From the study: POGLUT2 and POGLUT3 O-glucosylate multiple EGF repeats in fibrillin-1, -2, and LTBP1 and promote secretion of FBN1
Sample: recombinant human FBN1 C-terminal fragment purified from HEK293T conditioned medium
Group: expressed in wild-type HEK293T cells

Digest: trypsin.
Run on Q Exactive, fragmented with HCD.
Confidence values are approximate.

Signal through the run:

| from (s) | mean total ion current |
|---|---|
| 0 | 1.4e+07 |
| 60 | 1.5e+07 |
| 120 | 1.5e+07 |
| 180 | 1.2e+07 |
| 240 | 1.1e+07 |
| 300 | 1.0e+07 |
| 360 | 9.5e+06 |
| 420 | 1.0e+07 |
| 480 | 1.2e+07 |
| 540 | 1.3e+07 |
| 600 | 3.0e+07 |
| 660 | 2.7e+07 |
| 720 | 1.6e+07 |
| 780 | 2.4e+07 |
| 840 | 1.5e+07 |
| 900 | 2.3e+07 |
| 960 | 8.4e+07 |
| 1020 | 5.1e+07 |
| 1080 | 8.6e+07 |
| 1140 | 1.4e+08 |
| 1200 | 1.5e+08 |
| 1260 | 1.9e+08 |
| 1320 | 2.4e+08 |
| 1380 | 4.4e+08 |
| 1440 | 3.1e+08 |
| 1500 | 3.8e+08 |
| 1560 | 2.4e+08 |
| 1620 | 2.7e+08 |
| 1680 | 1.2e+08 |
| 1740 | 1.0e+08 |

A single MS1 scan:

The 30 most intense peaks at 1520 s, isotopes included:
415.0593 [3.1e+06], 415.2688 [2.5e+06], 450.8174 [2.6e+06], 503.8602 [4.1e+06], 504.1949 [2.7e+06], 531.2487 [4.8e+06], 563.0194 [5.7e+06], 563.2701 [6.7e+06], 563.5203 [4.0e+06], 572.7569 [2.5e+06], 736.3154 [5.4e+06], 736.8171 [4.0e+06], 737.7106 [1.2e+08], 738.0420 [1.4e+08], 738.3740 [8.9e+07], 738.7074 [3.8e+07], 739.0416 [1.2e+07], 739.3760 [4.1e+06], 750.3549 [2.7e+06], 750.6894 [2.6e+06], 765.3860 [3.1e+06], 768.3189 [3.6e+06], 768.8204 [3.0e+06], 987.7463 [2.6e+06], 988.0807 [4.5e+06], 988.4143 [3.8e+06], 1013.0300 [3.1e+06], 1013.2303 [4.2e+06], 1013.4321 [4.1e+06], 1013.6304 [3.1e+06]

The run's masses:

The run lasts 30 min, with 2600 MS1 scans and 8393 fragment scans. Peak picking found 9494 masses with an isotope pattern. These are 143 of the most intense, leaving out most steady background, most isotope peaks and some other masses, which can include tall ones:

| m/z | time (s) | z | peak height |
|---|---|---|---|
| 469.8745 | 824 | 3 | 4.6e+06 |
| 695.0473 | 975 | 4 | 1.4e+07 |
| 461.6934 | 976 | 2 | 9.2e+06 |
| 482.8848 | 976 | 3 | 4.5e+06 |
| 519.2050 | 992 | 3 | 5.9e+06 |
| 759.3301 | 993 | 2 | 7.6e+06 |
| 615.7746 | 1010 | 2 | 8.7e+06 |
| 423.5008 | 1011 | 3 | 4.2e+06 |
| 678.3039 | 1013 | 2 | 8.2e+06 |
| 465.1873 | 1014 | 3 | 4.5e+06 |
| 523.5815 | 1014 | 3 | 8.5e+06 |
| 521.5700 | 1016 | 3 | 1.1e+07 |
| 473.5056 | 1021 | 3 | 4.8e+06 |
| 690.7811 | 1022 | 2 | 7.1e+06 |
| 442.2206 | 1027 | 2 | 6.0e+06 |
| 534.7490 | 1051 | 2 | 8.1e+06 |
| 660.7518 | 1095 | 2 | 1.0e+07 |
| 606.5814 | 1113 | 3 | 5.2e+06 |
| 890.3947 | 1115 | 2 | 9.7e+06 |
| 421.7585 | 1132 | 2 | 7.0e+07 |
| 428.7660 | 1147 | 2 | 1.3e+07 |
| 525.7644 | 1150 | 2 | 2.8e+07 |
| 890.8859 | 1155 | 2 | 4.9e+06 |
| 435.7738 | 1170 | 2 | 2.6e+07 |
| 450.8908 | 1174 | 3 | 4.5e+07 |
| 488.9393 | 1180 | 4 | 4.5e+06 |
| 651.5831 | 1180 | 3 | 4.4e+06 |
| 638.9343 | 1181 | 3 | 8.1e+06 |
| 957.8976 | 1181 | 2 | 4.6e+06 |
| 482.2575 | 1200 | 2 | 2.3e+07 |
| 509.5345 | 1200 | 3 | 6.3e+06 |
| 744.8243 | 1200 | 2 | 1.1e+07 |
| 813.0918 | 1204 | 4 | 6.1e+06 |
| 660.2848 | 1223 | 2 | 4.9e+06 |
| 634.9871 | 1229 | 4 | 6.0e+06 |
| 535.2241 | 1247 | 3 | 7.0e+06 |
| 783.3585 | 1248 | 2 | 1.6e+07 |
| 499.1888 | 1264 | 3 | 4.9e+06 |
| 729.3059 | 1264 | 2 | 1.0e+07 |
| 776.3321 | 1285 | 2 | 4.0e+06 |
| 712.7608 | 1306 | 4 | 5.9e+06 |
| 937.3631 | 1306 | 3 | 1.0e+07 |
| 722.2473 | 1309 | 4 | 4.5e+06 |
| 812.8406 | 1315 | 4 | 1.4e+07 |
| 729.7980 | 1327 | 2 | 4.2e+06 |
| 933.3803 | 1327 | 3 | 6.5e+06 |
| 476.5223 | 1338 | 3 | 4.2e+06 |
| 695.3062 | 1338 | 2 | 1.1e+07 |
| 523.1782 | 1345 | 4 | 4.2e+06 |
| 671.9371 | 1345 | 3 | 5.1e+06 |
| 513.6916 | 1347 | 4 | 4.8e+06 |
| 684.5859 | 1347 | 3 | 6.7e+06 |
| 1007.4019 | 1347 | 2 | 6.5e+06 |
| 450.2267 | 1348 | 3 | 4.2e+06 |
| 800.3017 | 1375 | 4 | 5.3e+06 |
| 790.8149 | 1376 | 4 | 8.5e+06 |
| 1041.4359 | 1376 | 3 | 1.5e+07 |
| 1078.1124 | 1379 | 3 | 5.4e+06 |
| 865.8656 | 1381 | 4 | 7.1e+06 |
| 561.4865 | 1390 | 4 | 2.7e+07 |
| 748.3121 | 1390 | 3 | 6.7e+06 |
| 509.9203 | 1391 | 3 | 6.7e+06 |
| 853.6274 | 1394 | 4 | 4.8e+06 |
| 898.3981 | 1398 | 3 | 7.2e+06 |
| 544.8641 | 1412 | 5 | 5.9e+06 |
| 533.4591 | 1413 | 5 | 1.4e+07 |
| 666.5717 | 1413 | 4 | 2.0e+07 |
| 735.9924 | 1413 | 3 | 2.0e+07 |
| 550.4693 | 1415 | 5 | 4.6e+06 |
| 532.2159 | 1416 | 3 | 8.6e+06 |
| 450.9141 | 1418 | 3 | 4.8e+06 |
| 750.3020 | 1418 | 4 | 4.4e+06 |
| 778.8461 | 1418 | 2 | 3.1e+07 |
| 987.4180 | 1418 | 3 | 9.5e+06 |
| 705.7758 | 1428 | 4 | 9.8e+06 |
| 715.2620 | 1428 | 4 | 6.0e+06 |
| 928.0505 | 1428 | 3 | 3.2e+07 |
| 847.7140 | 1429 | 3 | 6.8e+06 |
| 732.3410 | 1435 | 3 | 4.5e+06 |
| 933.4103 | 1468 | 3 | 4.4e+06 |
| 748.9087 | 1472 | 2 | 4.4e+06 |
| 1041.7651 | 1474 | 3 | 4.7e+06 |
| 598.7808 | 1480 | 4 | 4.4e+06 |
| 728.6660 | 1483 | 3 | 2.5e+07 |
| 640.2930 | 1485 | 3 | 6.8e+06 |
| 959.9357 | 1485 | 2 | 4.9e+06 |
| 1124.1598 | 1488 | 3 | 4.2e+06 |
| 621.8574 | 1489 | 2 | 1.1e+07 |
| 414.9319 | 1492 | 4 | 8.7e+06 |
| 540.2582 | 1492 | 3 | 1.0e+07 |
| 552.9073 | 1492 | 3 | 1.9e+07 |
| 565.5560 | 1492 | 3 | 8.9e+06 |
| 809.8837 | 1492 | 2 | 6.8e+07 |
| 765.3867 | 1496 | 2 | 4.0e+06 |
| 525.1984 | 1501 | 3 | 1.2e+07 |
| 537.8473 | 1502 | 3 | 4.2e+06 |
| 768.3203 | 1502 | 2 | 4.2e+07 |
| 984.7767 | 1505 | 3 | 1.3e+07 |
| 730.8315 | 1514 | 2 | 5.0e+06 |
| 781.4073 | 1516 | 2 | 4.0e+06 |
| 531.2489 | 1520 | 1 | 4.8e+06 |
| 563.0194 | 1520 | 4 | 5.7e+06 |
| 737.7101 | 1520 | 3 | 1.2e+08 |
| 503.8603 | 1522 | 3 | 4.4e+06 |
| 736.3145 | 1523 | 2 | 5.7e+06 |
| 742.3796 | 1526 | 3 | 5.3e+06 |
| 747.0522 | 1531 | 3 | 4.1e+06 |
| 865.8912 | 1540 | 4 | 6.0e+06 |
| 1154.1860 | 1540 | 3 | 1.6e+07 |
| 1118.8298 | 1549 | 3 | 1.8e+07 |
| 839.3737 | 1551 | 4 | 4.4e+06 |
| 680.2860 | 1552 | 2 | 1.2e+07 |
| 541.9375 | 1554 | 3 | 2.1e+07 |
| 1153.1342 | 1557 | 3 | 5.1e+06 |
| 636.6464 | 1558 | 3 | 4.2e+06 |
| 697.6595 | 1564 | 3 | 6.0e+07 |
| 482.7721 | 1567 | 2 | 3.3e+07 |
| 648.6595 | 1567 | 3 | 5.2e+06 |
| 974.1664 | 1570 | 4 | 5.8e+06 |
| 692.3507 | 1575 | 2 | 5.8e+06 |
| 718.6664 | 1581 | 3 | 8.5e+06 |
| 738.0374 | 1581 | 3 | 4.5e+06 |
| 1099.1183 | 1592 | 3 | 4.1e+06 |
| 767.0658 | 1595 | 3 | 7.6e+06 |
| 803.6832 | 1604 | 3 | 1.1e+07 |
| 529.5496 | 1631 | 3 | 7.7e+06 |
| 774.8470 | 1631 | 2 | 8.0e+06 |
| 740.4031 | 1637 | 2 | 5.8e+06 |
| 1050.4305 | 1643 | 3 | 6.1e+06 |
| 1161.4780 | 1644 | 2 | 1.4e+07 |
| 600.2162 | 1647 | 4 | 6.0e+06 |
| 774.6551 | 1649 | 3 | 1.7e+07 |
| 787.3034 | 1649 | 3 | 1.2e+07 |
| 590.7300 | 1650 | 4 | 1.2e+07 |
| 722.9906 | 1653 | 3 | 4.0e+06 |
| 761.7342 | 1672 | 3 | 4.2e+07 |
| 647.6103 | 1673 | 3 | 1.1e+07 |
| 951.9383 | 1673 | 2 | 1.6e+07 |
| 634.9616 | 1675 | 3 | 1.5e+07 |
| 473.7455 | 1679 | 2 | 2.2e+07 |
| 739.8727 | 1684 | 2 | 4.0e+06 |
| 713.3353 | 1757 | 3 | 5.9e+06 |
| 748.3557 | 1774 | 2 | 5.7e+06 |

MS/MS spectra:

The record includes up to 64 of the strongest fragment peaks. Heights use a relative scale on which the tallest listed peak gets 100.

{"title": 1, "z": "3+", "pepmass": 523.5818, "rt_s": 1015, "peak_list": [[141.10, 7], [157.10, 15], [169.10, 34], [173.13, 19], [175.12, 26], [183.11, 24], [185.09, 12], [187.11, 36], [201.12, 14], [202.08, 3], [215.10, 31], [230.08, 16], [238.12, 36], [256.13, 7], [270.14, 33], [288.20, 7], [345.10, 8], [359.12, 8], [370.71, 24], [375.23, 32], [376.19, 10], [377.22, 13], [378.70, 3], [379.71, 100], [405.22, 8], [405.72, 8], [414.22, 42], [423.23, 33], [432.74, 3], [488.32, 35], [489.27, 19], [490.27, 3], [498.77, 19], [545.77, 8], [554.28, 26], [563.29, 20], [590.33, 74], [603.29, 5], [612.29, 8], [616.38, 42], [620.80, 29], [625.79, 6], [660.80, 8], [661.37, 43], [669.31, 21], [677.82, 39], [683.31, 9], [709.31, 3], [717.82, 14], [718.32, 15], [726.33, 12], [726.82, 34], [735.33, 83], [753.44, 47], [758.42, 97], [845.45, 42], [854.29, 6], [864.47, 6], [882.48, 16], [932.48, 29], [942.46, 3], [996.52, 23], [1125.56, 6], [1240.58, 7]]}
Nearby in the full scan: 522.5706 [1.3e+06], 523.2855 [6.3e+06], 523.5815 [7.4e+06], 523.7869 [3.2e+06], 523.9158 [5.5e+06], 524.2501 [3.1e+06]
Best hit: VDNDENEHQLSLR (firm)
What each peak is: 175.12 is y1; 288.20 is y2; 375.23 is y3; 488.32 is y4; 616.38 is y5; 753.44 is y6; 377.22 is y6++; 882.48 is y7; 996.52 is y8; 498.77 is y8++; 1125.56 is y9; 563.29 is y9++; 1240.58 is y10; 620.80 is y10++; 677.82 is y11++; 735.33 is y12++; 215.10 is b2; 864.47 is y7-H2O; 432.74 is y7-H2O++; 554.28 is y9-H2O++; 612.29 is y10-NH3++; 669.31 is y11-NH3++; 726.33 is y12-H2O++; 726.82 is y12-NH3++; 187.11 is a2; 202.08 is int DN-CO; 230.08 is int DN; 345.10 is int DND; 359.12 is int NDE
Likely interfering peptide: LSSPATLNSR (2+), giving 201.12 is b2; 376.19 is y3; 590.33 is y5; 758.42 is y7; 845.45 is y8; 932.48 is y9

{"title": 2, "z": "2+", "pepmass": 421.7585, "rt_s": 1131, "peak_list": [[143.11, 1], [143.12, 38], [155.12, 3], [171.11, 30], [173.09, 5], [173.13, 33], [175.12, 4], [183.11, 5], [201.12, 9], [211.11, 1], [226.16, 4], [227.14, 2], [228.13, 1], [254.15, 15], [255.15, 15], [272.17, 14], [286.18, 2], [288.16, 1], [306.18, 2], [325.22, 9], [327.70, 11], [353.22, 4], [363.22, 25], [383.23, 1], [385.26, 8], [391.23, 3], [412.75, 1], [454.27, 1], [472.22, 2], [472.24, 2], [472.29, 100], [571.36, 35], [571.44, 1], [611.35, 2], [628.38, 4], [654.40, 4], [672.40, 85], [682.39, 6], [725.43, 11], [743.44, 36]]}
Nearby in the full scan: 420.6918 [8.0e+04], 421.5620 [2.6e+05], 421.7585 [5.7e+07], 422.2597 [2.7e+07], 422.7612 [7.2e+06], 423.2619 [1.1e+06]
Best hit: VATVSLPR (firm)
What each peak is: 175.12 is y1; 272.17 is y2; 385.26 is y3; 472.29 is y4; 286.18 is y5++; 672.40 is y6; 743.44 is y7; 171.11 is b2; 255.15 is y2-NH3; 228.13 is y4-NH3++; 654.40 is y6-H2O; 327.70 is y6-H2O++; 725.43 is y7-H2O; 363.22 is y7-H2O++; 254.15 is b3-H2O; 353.22 is b4-H2O; 143.12 is a2; 412.75 is precursor-H2O++; 173.09 is int AT; 173.13 is int TV-CO; 183.11 is int TV-H2O; 201.12 is int TV; 288.16 is int TVS

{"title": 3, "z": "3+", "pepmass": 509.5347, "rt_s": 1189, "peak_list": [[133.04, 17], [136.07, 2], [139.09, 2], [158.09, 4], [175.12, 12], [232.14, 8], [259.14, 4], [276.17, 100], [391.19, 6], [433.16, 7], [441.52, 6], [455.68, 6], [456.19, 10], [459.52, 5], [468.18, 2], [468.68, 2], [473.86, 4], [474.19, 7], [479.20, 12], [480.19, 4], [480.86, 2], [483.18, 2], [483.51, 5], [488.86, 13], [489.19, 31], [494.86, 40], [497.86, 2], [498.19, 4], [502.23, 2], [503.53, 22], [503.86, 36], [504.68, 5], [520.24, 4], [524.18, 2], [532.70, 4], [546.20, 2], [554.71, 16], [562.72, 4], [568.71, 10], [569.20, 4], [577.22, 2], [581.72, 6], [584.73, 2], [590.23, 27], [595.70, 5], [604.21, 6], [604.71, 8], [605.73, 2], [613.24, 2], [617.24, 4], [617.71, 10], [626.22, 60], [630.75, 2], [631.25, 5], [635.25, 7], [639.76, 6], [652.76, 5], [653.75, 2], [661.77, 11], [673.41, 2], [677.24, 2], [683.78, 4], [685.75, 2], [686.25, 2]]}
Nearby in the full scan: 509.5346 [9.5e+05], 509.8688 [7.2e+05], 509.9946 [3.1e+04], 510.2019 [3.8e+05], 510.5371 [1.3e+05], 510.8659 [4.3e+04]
Best hit: C(cam)PTGYYLNEDTR and a calcium ion in place of two protons (+37.947 Da), position not fixed by the fragments (good)
What each peak is: 175.12 is y1; 276.17 is y2; 391.19 is y3; 584.73 is y9++; 635.25 is y10++; 683.78 is y11++; 456.19 is y11+++; 158.09 is y1-NH3; 259.14 is y2-NH3; 133.04 is a1; 503.53 is precursor-H2O+++; 503.86 is precursor-NH3+++; 136.07 is imm(Y)

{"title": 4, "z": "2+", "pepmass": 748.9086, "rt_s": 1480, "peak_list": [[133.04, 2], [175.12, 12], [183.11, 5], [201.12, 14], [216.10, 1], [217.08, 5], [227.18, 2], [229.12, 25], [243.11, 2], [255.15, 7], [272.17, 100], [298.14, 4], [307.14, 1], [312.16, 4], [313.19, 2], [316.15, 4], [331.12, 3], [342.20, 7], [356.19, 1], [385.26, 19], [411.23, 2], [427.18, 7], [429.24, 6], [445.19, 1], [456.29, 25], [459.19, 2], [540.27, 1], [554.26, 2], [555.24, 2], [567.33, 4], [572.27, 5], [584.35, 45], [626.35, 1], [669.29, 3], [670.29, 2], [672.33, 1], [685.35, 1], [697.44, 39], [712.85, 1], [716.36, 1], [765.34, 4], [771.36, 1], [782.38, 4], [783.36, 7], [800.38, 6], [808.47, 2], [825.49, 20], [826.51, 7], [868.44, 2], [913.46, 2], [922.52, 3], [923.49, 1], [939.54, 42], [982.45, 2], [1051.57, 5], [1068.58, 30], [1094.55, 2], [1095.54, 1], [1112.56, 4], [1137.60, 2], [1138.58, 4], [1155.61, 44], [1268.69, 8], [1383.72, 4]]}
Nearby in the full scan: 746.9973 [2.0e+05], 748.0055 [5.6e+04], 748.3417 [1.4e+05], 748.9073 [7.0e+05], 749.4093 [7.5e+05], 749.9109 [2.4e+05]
Best hit: LDLSENQIQAIPR (firm)
What each peak is: 175.12 is y1; 272.17 is y2; 385.26 is y3; 456.29 is y4; 584.35 is y5; 697.44 is y6; 825.49 is y7; 939.54 is y8; 1068.58 is y9; 1155.61 is y10; 1268.69 is y11; 1383.72 is y12; 229.12 is b2; 342.20 is b3; 429.24 is b4; 672.33 is b6; 800.38 is b7; 913.46 is b8; 1112.56 is b10; 255.15 is y2-NH3; 567.33 is y5-NH3; 808.47 is y7-NH3; 1137.60 is y10-H2O; 1138.58 is y10-NH3; 411.23 is b4-H2O; 540.27 is b5-H2O; 783.36 is b7-NH3; 1094.55 is b10-H2O; 1095.54 is b10-NH3; 201.12 is a2; 217.08 is int SE; 243.11 is int NQ; 298.14 is int DLS-H2O; 313.19 is int IQA; 316.15 is int DLS; 331.12 is int SEN; 356.19 is int NQI; 445.19 is int DLSE; 459.19 is int SENQ

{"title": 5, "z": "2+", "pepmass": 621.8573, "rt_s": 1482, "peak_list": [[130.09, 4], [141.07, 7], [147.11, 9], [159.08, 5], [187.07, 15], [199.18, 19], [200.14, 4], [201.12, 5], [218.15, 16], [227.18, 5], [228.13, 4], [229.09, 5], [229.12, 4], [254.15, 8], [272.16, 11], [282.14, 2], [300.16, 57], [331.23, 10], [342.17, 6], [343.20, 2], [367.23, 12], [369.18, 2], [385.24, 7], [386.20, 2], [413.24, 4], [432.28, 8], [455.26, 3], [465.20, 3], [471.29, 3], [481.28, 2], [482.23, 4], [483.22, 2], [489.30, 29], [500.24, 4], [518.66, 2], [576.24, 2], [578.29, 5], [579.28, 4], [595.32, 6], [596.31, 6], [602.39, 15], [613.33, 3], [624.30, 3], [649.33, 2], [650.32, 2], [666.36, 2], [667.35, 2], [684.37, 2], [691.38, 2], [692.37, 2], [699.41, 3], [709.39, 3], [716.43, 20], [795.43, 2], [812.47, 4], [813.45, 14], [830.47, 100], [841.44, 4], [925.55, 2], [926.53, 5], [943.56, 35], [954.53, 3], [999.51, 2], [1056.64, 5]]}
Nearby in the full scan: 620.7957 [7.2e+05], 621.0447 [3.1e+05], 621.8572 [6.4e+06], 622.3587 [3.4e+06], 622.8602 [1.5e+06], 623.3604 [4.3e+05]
Best hit: ADLINNLGTIAK (firm)
What each peak is: 147.11 is y1; 218.15 is y2; 331.23 is y3; 432.28 is y4; 489.30 is y5; 602.39 is y6; 716.43 is y7; 830.47 is y8; 943.56 is y9; 1056.64 is y10; 187.07 is b2; 300.16 is b3; 413.24 is b4; 130.09 is y1-NH3; 200.14 is y2-H2O; 201.12 is y2-NH3; 471.29 is y5-H2O; 812.47 is y8-H2O; 813.45 is y8-NH3; 925.55 is y9-H2O; 926.53 is y9-NH3; 282.14 is b3-H2O; 624.30 is b6-NH3; 159.08 is a2; 272.16 is a3; 385.24 is a4; 199.18 is int LI-CO; 227.18 is int LI; 228.13 is int IN; 229.09 is int NN; 229.12 is int DL; 342.17 is int INN; 386.20 is int NLGT; 455.26 is int LINN

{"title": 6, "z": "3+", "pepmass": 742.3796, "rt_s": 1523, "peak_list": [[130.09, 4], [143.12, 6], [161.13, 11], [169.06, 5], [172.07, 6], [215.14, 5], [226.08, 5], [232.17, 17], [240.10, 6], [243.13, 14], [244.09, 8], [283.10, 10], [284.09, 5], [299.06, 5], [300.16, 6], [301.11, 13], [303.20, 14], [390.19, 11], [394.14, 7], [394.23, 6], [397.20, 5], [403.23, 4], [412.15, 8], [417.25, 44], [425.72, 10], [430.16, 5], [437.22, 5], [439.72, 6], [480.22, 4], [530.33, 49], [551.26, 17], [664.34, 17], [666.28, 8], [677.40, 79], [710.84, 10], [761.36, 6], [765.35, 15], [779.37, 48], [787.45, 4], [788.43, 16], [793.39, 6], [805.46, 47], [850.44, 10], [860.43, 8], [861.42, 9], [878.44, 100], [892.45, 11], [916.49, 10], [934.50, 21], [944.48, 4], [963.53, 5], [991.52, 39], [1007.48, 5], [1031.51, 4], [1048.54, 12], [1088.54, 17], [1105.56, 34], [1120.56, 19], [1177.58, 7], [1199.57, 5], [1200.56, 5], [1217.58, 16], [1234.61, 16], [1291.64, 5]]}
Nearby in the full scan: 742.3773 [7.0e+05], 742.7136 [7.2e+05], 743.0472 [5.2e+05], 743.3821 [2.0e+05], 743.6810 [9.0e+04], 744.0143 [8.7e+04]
Best hit: LGEHNIEVLEGNEQFINAAK (good)
What each peak is: 403.23 is y4; 300.16 is b3; 437.22 is b4; 551.26 is b5; 664.34 is b6; 793.39 is b7; 397.20 is b7++; 892.45 is b8; 130.09 is y1-NH3; 143.12 is a2

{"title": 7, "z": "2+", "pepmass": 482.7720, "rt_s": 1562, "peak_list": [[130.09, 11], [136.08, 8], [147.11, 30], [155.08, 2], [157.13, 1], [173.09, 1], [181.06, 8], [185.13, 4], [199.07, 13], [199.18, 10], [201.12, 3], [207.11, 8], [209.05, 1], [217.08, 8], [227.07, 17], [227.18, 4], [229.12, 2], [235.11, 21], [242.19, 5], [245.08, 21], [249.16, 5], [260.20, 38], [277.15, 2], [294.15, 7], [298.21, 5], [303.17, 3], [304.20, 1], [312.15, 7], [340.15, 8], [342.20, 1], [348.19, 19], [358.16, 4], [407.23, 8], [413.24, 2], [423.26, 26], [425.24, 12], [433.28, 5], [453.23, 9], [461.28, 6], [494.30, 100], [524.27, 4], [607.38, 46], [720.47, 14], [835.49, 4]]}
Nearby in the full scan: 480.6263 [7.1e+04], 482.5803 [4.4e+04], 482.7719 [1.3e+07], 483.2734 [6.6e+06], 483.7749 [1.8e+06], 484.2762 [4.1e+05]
Best hit: EDLIAYLK (firm)
What each peak is: 147.11 is y1; 260.20 is y2; 423.26 is y3; 494.30 is y4; 607.38 is y5; 304.20 is y5++; 720.47 is y6; 835.49 is y7; 245.08 is b2; 358.16 is b3; 130.09 is y1-NH3; 242.19 is y2-H2O; 227.07 is b2-H2O; 340.15 is b3-H2O; 453.23 is b4-H2O; 524.27 is b5-H2O; 217.08 is a2; 157.13 is int IA-CO; 185.13 is int IA; 199.18 is int LI-CO; 201.12 is int DL-CO; 207.11 is int AY-CO; 227.18 is int LI; 229.12 is int DL; 235.11 is int AY; 249.16 is int YL-CO; 277.15 is int YL; 298.21 is int LIA; 342.20 is int DLI; 348.19 is int IAY; 413.24 is int DLIA; 461.28 is int LIAY; 136.08 is imm(Y)

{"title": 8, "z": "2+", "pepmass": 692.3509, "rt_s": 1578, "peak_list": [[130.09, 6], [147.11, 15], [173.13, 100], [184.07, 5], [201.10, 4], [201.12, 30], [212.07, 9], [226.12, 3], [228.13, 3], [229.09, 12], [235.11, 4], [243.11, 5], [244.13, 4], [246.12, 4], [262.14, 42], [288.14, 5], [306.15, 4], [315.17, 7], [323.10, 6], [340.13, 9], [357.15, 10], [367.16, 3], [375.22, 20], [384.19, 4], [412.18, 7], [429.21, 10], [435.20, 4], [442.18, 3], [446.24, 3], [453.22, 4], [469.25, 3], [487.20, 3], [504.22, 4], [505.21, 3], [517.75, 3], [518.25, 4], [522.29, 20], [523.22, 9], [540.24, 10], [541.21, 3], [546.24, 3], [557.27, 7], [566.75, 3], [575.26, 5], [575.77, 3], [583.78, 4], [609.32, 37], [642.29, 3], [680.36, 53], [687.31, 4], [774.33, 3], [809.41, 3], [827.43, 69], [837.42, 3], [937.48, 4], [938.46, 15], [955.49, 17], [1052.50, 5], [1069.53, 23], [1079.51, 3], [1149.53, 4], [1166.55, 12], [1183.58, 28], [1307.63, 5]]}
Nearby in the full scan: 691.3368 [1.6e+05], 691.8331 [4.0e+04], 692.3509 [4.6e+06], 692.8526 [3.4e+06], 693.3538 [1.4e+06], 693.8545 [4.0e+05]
Best hit: SLNNQFASFIDK (firm)
What each peak is: 147.11 is y1; 262.14 is y2; 375.22 is y3; 522.29 is y4; 609.32 is y5; 680.36 is y6; 827.43 is y7; 955.49 is y8; 1069.53 is y9; 1183.58 is y10; 201.12 is b2; 315.17 is b3; 429.21 is b4; 557.27 is b5; 130.09 is y1-NH3; 244.13 is y2-H2O; 937.48 is y8-H2O; 938.46 is y8-NH3; 469.25 is y8-H2O++; 1052.50 is y9-NH3; 1166.55 is y10-NH3; 583.78 is y10-NH3++; 412.18 is b4-NH3; 540.24 is b5-NH3; 687.31 is b6-NH3; 173.13 is a2; 201.10 is int NN-CO; 228.13 is int LN; 229.09 is int NN; 235.11 is int SF; 243.11 is int NQ; 288.14 is int FAS-H2O; 306.15 is int FAS; 357.15 is int NNQ; 453.22 is int FASF

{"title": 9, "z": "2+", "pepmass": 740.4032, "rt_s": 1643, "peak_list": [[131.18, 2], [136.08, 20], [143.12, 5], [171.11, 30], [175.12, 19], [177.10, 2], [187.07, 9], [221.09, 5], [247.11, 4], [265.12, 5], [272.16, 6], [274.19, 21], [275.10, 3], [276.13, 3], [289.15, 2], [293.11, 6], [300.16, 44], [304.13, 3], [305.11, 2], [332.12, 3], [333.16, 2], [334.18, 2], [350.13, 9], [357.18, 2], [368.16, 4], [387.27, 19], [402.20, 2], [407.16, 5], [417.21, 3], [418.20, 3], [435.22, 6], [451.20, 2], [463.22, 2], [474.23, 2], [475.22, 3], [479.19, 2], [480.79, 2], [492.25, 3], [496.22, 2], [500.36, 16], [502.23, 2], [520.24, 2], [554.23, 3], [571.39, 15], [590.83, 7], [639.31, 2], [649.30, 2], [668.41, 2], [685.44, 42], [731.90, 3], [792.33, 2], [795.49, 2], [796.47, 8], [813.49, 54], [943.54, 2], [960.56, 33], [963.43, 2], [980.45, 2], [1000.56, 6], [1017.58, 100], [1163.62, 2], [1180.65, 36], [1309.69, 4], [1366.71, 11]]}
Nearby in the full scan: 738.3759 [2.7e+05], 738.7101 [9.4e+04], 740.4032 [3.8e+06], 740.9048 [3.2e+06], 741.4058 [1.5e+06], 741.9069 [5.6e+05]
Best hit: LGEYGFQNALIVR (firm)
What each peak is: 175.12 is y1; 274.19 is y2; 387.27 is y3; 500.36 is y4; 571.39 is y5; 685.44 is y6; 813.49 is y7; 960.56 is y8; 480.79 is y8++; 1017.58 is y9; 1180.65 is y10; 590.83 is y10++; 1309.69 is y11; 1366.71 is y12; 171.11 is b2; 300.16 is b3; 463.22 is b4; 520.24 is b5; 980.45 is b9; 668.41 is y6-NH3; 796.47 is y7-NH3; 943.54 is y8-NH3; 1000.56 is y9-NH3; 1163.62 is y10-NH3; 502.23 is b5-H2O; 649.30 is b6-H2O; 963.43 is b9-NH3; 143.12 is a2; 272.16 is a3; 435.22 is a4; 492.25 is a5; 187.07 is int GE; 221.09 is int YG; 265.12 is int EY-CO; 275.10 is int EY-H2O; 276.13 is int FQ; 293.11 is int EY; 332.12 is int GEY-H2O; 333.16 is int GFQ; 350.13 is int GEY; 368.16 is int YGF; 407.16 is int GEYG; 496.22 is int YGFQ; 136.08 is imm(Y)

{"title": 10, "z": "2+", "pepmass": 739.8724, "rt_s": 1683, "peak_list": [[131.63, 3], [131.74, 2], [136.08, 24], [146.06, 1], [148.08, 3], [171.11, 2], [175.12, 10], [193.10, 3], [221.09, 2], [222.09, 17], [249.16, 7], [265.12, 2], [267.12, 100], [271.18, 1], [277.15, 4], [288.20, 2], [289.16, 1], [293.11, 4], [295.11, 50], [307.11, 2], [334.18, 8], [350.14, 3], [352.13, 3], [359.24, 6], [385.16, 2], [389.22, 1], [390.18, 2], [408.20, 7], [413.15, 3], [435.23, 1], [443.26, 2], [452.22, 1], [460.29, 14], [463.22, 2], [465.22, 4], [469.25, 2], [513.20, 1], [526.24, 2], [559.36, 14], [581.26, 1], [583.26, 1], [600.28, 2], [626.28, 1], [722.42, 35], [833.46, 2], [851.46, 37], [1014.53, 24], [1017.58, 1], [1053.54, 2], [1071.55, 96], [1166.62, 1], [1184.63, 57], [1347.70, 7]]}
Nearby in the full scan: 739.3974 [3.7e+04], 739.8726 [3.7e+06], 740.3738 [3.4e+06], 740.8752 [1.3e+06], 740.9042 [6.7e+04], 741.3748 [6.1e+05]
Best hit: MYLGYEYVTAIR (firm)
What each peak is: 175.12 is y1; 288.20 is y2; 359.24 is y3; 460.29 is y4; 559.36 is y5; 722.42 is y6; 851.46 is y7; 1014.53 is y8; 1071.55 is y9; 1184.63 is y10; 1347.70 is y11; 295.11 is b2; 408.20 is b3; 465.22 is b4; 271.18 is y2-NH3; 443.26 is y4-NH3; 833.46 is y7-H2O; 1053.54 is y9-H2O; 1166.62 is y10-H2O; 390.18 is b3-H2O; 267.12 is a2; 171.11 is int LG; 193.10 is int GY-CO; 221.09 is int GY; 249.16 is int YL-CO; 265.12 is int YE-CO; 277.15 is int YL; 293.11 is int YE; 334.18 is int YLG; 350.14 is int GYE; 435.23 is int YVTA; 463.22 is int LGYE; 513.20 is int GYEY; 136.08 is imm(Y)

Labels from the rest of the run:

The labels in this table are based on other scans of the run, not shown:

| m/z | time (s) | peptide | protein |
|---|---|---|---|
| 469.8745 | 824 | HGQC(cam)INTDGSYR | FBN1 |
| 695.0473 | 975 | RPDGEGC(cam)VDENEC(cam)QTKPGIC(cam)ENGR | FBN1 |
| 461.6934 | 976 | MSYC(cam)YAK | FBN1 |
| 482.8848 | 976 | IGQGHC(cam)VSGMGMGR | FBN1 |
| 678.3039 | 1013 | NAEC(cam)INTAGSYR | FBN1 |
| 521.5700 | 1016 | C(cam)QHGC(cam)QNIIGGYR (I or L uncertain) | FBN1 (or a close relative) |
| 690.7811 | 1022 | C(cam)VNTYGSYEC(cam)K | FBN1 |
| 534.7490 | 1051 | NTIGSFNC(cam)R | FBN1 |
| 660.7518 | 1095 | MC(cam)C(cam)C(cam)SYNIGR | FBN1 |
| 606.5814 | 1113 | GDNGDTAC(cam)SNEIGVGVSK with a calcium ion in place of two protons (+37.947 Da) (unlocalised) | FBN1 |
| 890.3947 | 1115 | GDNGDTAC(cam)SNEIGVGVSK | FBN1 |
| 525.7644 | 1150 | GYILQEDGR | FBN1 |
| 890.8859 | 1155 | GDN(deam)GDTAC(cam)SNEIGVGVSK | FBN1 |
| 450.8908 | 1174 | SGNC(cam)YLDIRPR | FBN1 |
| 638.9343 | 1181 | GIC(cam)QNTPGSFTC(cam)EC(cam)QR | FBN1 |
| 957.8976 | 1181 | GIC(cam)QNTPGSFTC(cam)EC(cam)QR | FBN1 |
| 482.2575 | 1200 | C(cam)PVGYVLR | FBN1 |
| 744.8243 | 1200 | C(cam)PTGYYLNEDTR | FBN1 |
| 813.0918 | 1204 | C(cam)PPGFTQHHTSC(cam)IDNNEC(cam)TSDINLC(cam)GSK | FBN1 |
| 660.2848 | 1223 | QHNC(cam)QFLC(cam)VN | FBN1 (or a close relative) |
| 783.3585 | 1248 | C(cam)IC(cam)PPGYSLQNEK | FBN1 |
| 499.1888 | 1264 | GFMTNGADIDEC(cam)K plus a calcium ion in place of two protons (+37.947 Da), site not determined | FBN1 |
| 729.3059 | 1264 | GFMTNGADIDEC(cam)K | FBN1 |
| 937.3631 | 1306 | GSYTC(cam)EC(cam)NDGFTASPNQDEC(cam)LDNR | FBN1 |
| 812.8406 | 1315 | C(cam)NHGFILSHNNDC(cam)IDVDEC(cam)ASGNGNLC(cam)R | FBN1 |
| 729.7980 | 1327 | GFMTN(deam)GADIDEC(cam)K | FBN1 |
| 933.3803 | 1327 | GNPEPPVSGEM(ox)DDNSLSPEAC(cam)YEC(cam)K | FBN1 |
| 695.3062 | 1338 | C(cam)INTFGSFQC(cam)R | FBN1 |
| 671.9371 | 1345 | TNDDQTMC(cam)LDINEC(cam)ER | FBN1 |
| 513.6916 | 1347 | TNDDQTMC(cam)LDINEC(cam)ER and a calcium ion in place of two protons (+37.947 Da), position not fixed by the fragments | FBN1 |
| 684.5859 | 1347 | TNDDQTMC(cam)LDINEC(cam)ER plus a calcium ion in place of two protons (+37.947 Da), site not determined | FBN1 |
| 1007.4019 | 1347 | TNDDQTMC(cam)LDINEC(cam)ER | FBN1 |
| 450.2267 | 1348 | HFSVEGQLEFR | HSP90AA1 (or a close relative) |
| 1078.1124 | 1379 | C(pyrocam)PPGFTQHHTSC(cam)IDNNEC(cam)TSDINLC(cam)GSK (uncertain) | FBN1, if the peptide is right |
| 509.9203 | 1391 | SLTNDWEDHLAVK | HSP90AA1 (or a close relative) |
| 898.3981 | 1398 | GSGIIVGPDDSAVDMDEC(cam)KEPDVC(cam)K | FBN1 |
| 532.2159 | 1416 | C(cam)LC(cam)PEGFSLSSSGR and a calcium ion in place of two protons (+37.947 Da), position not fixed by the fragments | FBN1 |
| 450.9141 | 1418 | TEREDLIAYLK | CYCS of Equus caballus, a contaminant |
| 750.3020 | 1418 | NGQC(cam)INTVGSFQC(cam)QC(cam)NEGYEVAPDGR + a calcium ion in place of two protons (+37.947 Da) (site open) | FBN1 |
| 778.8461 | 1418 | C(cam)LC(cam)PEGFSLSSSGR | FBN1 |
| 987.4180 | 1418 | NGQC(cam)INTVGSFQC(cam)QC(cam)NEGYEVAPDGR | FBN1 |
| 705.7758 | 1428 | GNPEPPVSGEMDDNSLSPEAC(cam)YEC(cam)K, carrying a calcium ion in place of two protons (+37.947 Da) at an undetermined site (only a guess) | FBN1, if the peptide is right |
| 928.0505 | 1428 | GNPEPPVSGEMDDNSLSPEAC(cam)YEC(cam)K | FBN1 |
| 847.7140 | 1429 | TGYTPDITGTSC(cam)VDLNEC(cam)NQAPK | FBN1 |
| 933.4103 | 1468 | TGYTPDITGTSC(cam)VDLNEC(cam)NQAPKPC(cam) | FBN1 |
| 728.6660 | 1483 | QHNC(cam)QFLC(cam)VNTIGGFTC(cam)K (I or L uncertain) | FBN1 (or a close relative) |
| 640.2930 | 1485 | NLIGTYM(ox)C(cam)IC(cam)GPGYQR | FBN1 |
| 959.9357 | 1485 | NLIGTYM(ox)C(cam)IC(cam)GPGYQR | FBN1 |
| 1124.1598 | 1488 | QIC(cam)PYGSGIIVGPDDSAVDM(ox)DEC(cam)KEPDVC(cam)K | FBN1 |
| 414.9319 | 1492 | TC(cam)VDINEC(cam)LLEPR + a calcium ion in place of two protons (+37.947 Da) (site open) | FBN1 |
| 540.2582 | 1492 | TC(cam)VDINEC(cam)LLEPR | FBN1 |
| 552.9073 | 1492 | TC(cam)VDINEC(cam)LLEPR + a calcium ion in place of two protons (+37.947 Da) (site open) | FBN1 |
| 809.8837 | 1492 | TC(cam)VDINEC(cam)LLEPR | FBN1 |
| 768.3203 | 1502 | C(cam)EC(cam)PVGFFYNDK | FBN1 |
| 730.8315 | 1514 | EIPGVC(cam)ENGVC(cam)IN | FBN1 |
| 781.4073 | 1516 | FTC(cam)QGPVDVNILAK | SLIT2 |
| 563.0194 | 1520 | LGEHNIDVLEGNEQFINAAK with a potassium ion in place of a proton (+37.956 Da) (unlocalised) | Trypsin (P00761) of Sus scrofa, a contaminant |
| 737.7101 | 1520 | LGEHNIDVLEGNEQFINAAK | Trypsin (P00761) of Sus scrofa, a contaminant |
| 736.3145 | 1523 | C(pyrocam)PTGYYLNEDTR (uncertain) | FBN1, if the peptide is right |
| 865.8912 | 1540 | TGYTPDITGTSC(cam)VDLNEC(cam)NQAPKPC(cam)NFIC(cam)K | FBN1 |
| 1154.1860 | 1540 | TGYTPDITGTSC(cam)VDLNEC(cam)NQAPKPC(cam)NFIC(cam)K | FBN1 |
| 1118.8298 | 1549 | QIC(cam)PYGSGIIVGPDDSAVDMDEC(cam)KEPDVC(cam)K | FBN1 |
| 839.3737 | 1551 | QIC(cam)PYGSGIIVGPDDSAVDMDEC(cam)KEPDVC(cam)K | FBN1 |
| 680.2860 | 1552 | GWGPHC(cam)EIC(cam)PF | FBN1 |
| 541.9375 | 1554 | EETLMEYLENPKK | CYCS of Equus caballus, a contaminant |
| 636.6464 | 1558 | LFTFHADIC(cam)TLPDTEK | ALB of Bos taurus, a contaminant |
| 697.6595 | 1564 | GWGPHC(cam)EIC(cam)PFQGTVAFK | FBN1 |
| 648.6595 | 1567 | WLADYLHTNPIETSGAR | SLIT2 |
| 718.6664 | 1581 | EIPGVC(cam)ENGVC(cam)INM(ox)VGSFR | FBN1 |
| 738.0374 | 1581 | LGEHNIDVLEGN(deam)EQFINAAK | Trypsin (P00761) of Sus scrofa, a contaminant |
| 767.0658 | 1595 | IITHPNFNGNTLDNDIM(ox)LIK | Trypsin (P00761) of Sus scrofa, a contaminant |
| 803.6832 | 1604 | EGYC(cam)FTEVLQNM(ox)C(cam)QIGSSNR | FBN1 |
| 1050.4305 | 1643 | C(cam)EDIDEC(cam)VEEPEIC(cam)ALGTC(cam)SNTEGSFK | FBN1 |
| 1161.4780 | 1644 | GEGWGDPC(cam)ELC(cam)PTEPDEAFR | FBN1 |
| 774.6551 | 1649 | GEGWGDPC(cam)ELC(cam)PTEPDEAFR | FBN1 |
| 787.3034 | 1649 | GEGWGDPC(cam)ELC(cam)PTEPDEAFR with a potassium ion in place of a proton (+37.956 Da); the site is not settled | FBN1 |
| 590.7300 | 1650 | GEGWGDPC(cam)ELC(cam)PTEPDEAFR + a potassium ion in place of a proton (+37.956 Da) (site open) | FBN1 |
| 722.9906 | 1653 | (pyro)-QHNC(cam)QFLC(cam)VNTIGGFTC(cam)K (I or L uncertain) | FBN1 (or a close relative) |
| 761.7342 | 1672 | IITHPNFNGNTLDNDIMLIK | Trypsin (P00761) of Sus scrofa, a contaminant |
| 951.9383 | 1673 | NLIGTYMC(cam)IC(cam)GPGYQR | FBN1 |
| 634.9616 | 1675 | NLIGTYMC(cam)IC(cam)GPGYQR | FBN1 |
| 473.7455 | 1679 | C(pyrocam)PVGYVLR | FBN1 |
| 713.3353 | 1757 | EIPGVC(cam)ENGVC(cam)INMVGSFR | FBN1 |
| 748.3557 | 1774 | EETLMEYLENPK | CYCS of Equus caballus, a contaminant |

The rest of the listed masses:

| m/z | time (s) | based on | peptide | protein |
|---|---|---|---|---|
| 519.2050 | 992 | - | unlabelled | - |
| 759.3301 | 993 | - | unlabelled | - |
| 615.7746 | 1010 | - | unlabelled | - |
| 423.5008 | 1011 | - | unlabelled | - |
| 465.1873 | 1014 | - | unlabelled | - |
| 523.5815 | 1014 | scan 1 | VDNDENEHQLSLR | NPM1 |
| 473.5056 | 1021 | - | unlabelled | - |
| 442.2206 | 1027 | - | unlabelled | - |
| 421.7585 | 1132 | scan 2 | VATVSLPR | Trypsin (P00761) of Sus scrofa, a contaminant |
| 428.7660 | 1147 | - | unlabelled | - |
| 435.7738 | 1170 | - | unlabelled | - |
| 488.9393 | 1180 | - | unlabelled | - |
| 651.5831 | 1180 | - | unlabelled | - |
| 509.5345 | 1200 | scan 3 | C(cam)PTGYYLNEDTR and a calcium ion in place of two protons (+37.947 Da), position not fixed by the fragments | FBN1 |
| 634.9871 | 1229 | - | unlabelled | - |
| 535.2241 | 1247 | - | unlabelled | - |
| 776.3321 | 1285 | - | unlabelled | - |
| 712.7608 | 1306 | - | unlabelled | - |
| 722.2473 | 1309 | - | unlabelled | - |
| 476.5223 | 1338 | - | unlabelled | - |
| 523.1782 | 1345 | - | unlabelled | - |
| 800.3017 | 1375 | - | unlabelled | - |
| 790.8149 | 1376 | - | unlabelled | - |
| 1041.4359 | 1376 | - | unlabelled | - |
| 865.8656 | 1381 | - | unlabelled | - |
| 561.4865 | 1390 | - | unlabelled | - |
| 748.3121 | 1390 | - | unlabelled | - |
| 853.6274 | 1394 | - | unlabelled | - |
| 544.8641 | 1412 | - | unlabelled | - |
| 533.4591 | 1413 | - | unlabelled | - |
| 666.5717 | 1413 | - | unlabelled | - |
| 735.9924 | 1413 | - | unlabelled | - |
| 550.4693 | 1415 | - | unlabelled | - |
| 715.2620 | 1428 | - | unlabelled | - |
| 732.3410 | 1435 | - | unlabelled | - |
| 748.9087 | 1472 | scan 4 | LDLSENQIQAIPR | SLIT2 |
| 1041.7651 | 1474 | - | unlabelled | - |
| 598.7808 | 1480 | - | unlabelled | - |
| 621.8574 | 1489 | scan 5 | ADLINNLGTIAK | HSP90AA1 (or a close relative) |
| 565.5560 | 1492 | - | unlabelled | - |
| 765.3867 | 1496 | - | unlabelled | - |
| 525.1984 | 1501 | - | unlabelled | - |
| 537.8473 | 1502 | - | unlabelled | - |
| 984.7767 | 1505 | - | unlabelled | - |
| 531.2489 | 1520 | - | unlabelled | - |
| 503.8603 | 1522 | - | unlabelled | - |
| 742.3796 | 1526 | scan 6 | LGEHNIEVLEGNEQFINAAK | PRSS1 (or a close relative) |
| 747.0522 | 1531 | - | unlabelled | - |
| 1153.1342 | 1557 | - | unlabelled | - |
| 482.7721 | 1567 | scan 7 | EDLIAYLK | CYCS of Equus caballus, a contaminant |
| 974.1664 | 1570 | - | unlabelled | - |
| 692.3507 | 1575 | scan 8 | SLNNQFASFIDK | KRT1 (or a close relative), a contaminant |
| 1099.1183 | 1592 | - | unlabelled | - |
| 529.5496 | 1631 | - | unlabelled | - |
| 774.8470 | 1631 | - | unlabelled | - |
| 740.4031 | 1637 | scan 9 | LGEYGFQNALIVR | ALB of Bos taurus, a contaminant |
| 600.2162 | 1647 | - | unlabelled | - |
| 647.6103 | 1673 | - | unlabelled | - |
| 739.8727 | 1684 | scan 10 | MYLGYEYVTAIR | TF |

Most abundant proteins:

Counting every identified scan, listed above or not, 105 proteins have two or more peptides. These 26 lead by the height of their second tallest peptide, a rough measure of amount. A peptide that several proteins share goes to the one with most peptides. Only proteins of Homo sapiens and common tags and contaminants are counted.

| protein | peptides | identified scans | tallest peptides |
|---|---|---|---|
| Trypsin (P00761, Sus scrofa), a common contaminant | 8 | 119 | 1.2e+08 7.0e+07 4.2e+07 |
| Fibrillin-1 (FBN1, P35555) | 82 | 956 | 6.8e+07 6.0e+07 5.2e+07 |
| Cytochrome c (CYCS, P00004, Equus caballus), a common contaminant | 11 | 73 | 3.3e+07 2.1e+07 5.7e+06 |
| Heat shock protein HSP 90-alpha (HSP90AA1, P07900) | 30 | 107 | 1.1e+07 1.0e+07 6.7e+06 |
| Nucleophosmin (NPM1, P06748) | 10 | 58 | 1.3e+07 8.5e+06 3.2e+06 |
| Keratin, type II cytoskeletal 1 (KRT1, P04264), a common contaminant | 24 | 71 | 6.0e+06 5.8e+06 2.8e+06 |
| Albumin (ALB, P02769, Bos taurus), a common contaminant | 37 | 113 | 5.8e+06 5.7e+06 5.1e+06 |
| Slit homolog 2 protein (SLIT2, O94813) | 33 | 114 | 5.2e+06 4.4e+06 4.0e+06 |
| Serotransferrin (TF, P02787) | 32 | 126 | 4.0e+06 3.6e+06 3.5e+06 |
| Nucleolin (NCL, P19338) | 16 | 63 | 3.7e+06 3.1e+06 2.8e+06 |
| Heat shock protein HSP 90-beta (HSP90AB1, P08238) | 15 | 56 | 2.8e+06 2.7e+06 2.3e+06 |
| Keratin, type I cytoskeletal 9 (KRT9, P35527), a common contaminant | 16 | 41 | 3.4e+06 2.7e+06 1.9e+06 |
| Fatty acid synthase (FASN, P49327) | 40 | 61 | 1.7e+06 1.5e+06 1.2e+06 |
| Clathrin heavy chain 1 (CLTC, Q00610) | 38 | 62 | 1.4e+06 1.4e+06 1.3e+06 |
| Alpha-2-macroglobulin (A2M, Q7SIH1, Bos taurus), a common contaminant | 24 | 49 | 1.6e+06 1.4e+06 1.1e+06 |
| Keratin, type I cytoskeletal 10 (KRT10, P13645), a common contaminant | 13 | 28 | 1.4e+08 1.2e+06 8.6e+05 |
| Nidogen-2 (NID2, Q14112) | 25 | 37 | 1.5e+06 1.0e+06 9.9e+05 |
| Ubiquitin-like modifier-activating enzyme 1 (UBA1, P22314) | 12 | 23 | 1.1e+06 1.0e+06 6.3e+05 |
| Elongation factor 2 (EEF2, P13639) | 16 | 27 | 1.1e+06 9.6e+05 8.7e+05 |
| Collagen alpha-2(IV) chain (COL4A2, P08572) | 10 | 12 | 2.0e+06 9.1e+05 6.1e+05 |
| Nucleoprotein TPR (TPR, P12270) | 19 | 24 | 9.4e+05 9.0e+05 8.2e+05 |
| Importin-5 (IPO5, O00410) | 12 | 18 | 9.5e+05 8.5e+05 8.0e+05 |
| Endoplasmin (HSP90B1, P14625) | 8 | 12 | 8.1e+05 7.8e+05 7.2e+05 |
| Serine protease 1 (PRSS1, P07477) | 2 | 3 | 5.3e+06 7.3e+05 |
| Transitional endoplasmic reticulum ATPase (VCP, P55072) | 7 | 10 | 8.9e+05 6.8e+05 5.3e+05 |
| Ras GTPase-activating-like protein IQGAP1 (IQGAP1, P46940) | 21 | 23 | 1.0e+06 6.4e+05 5.7e+05 |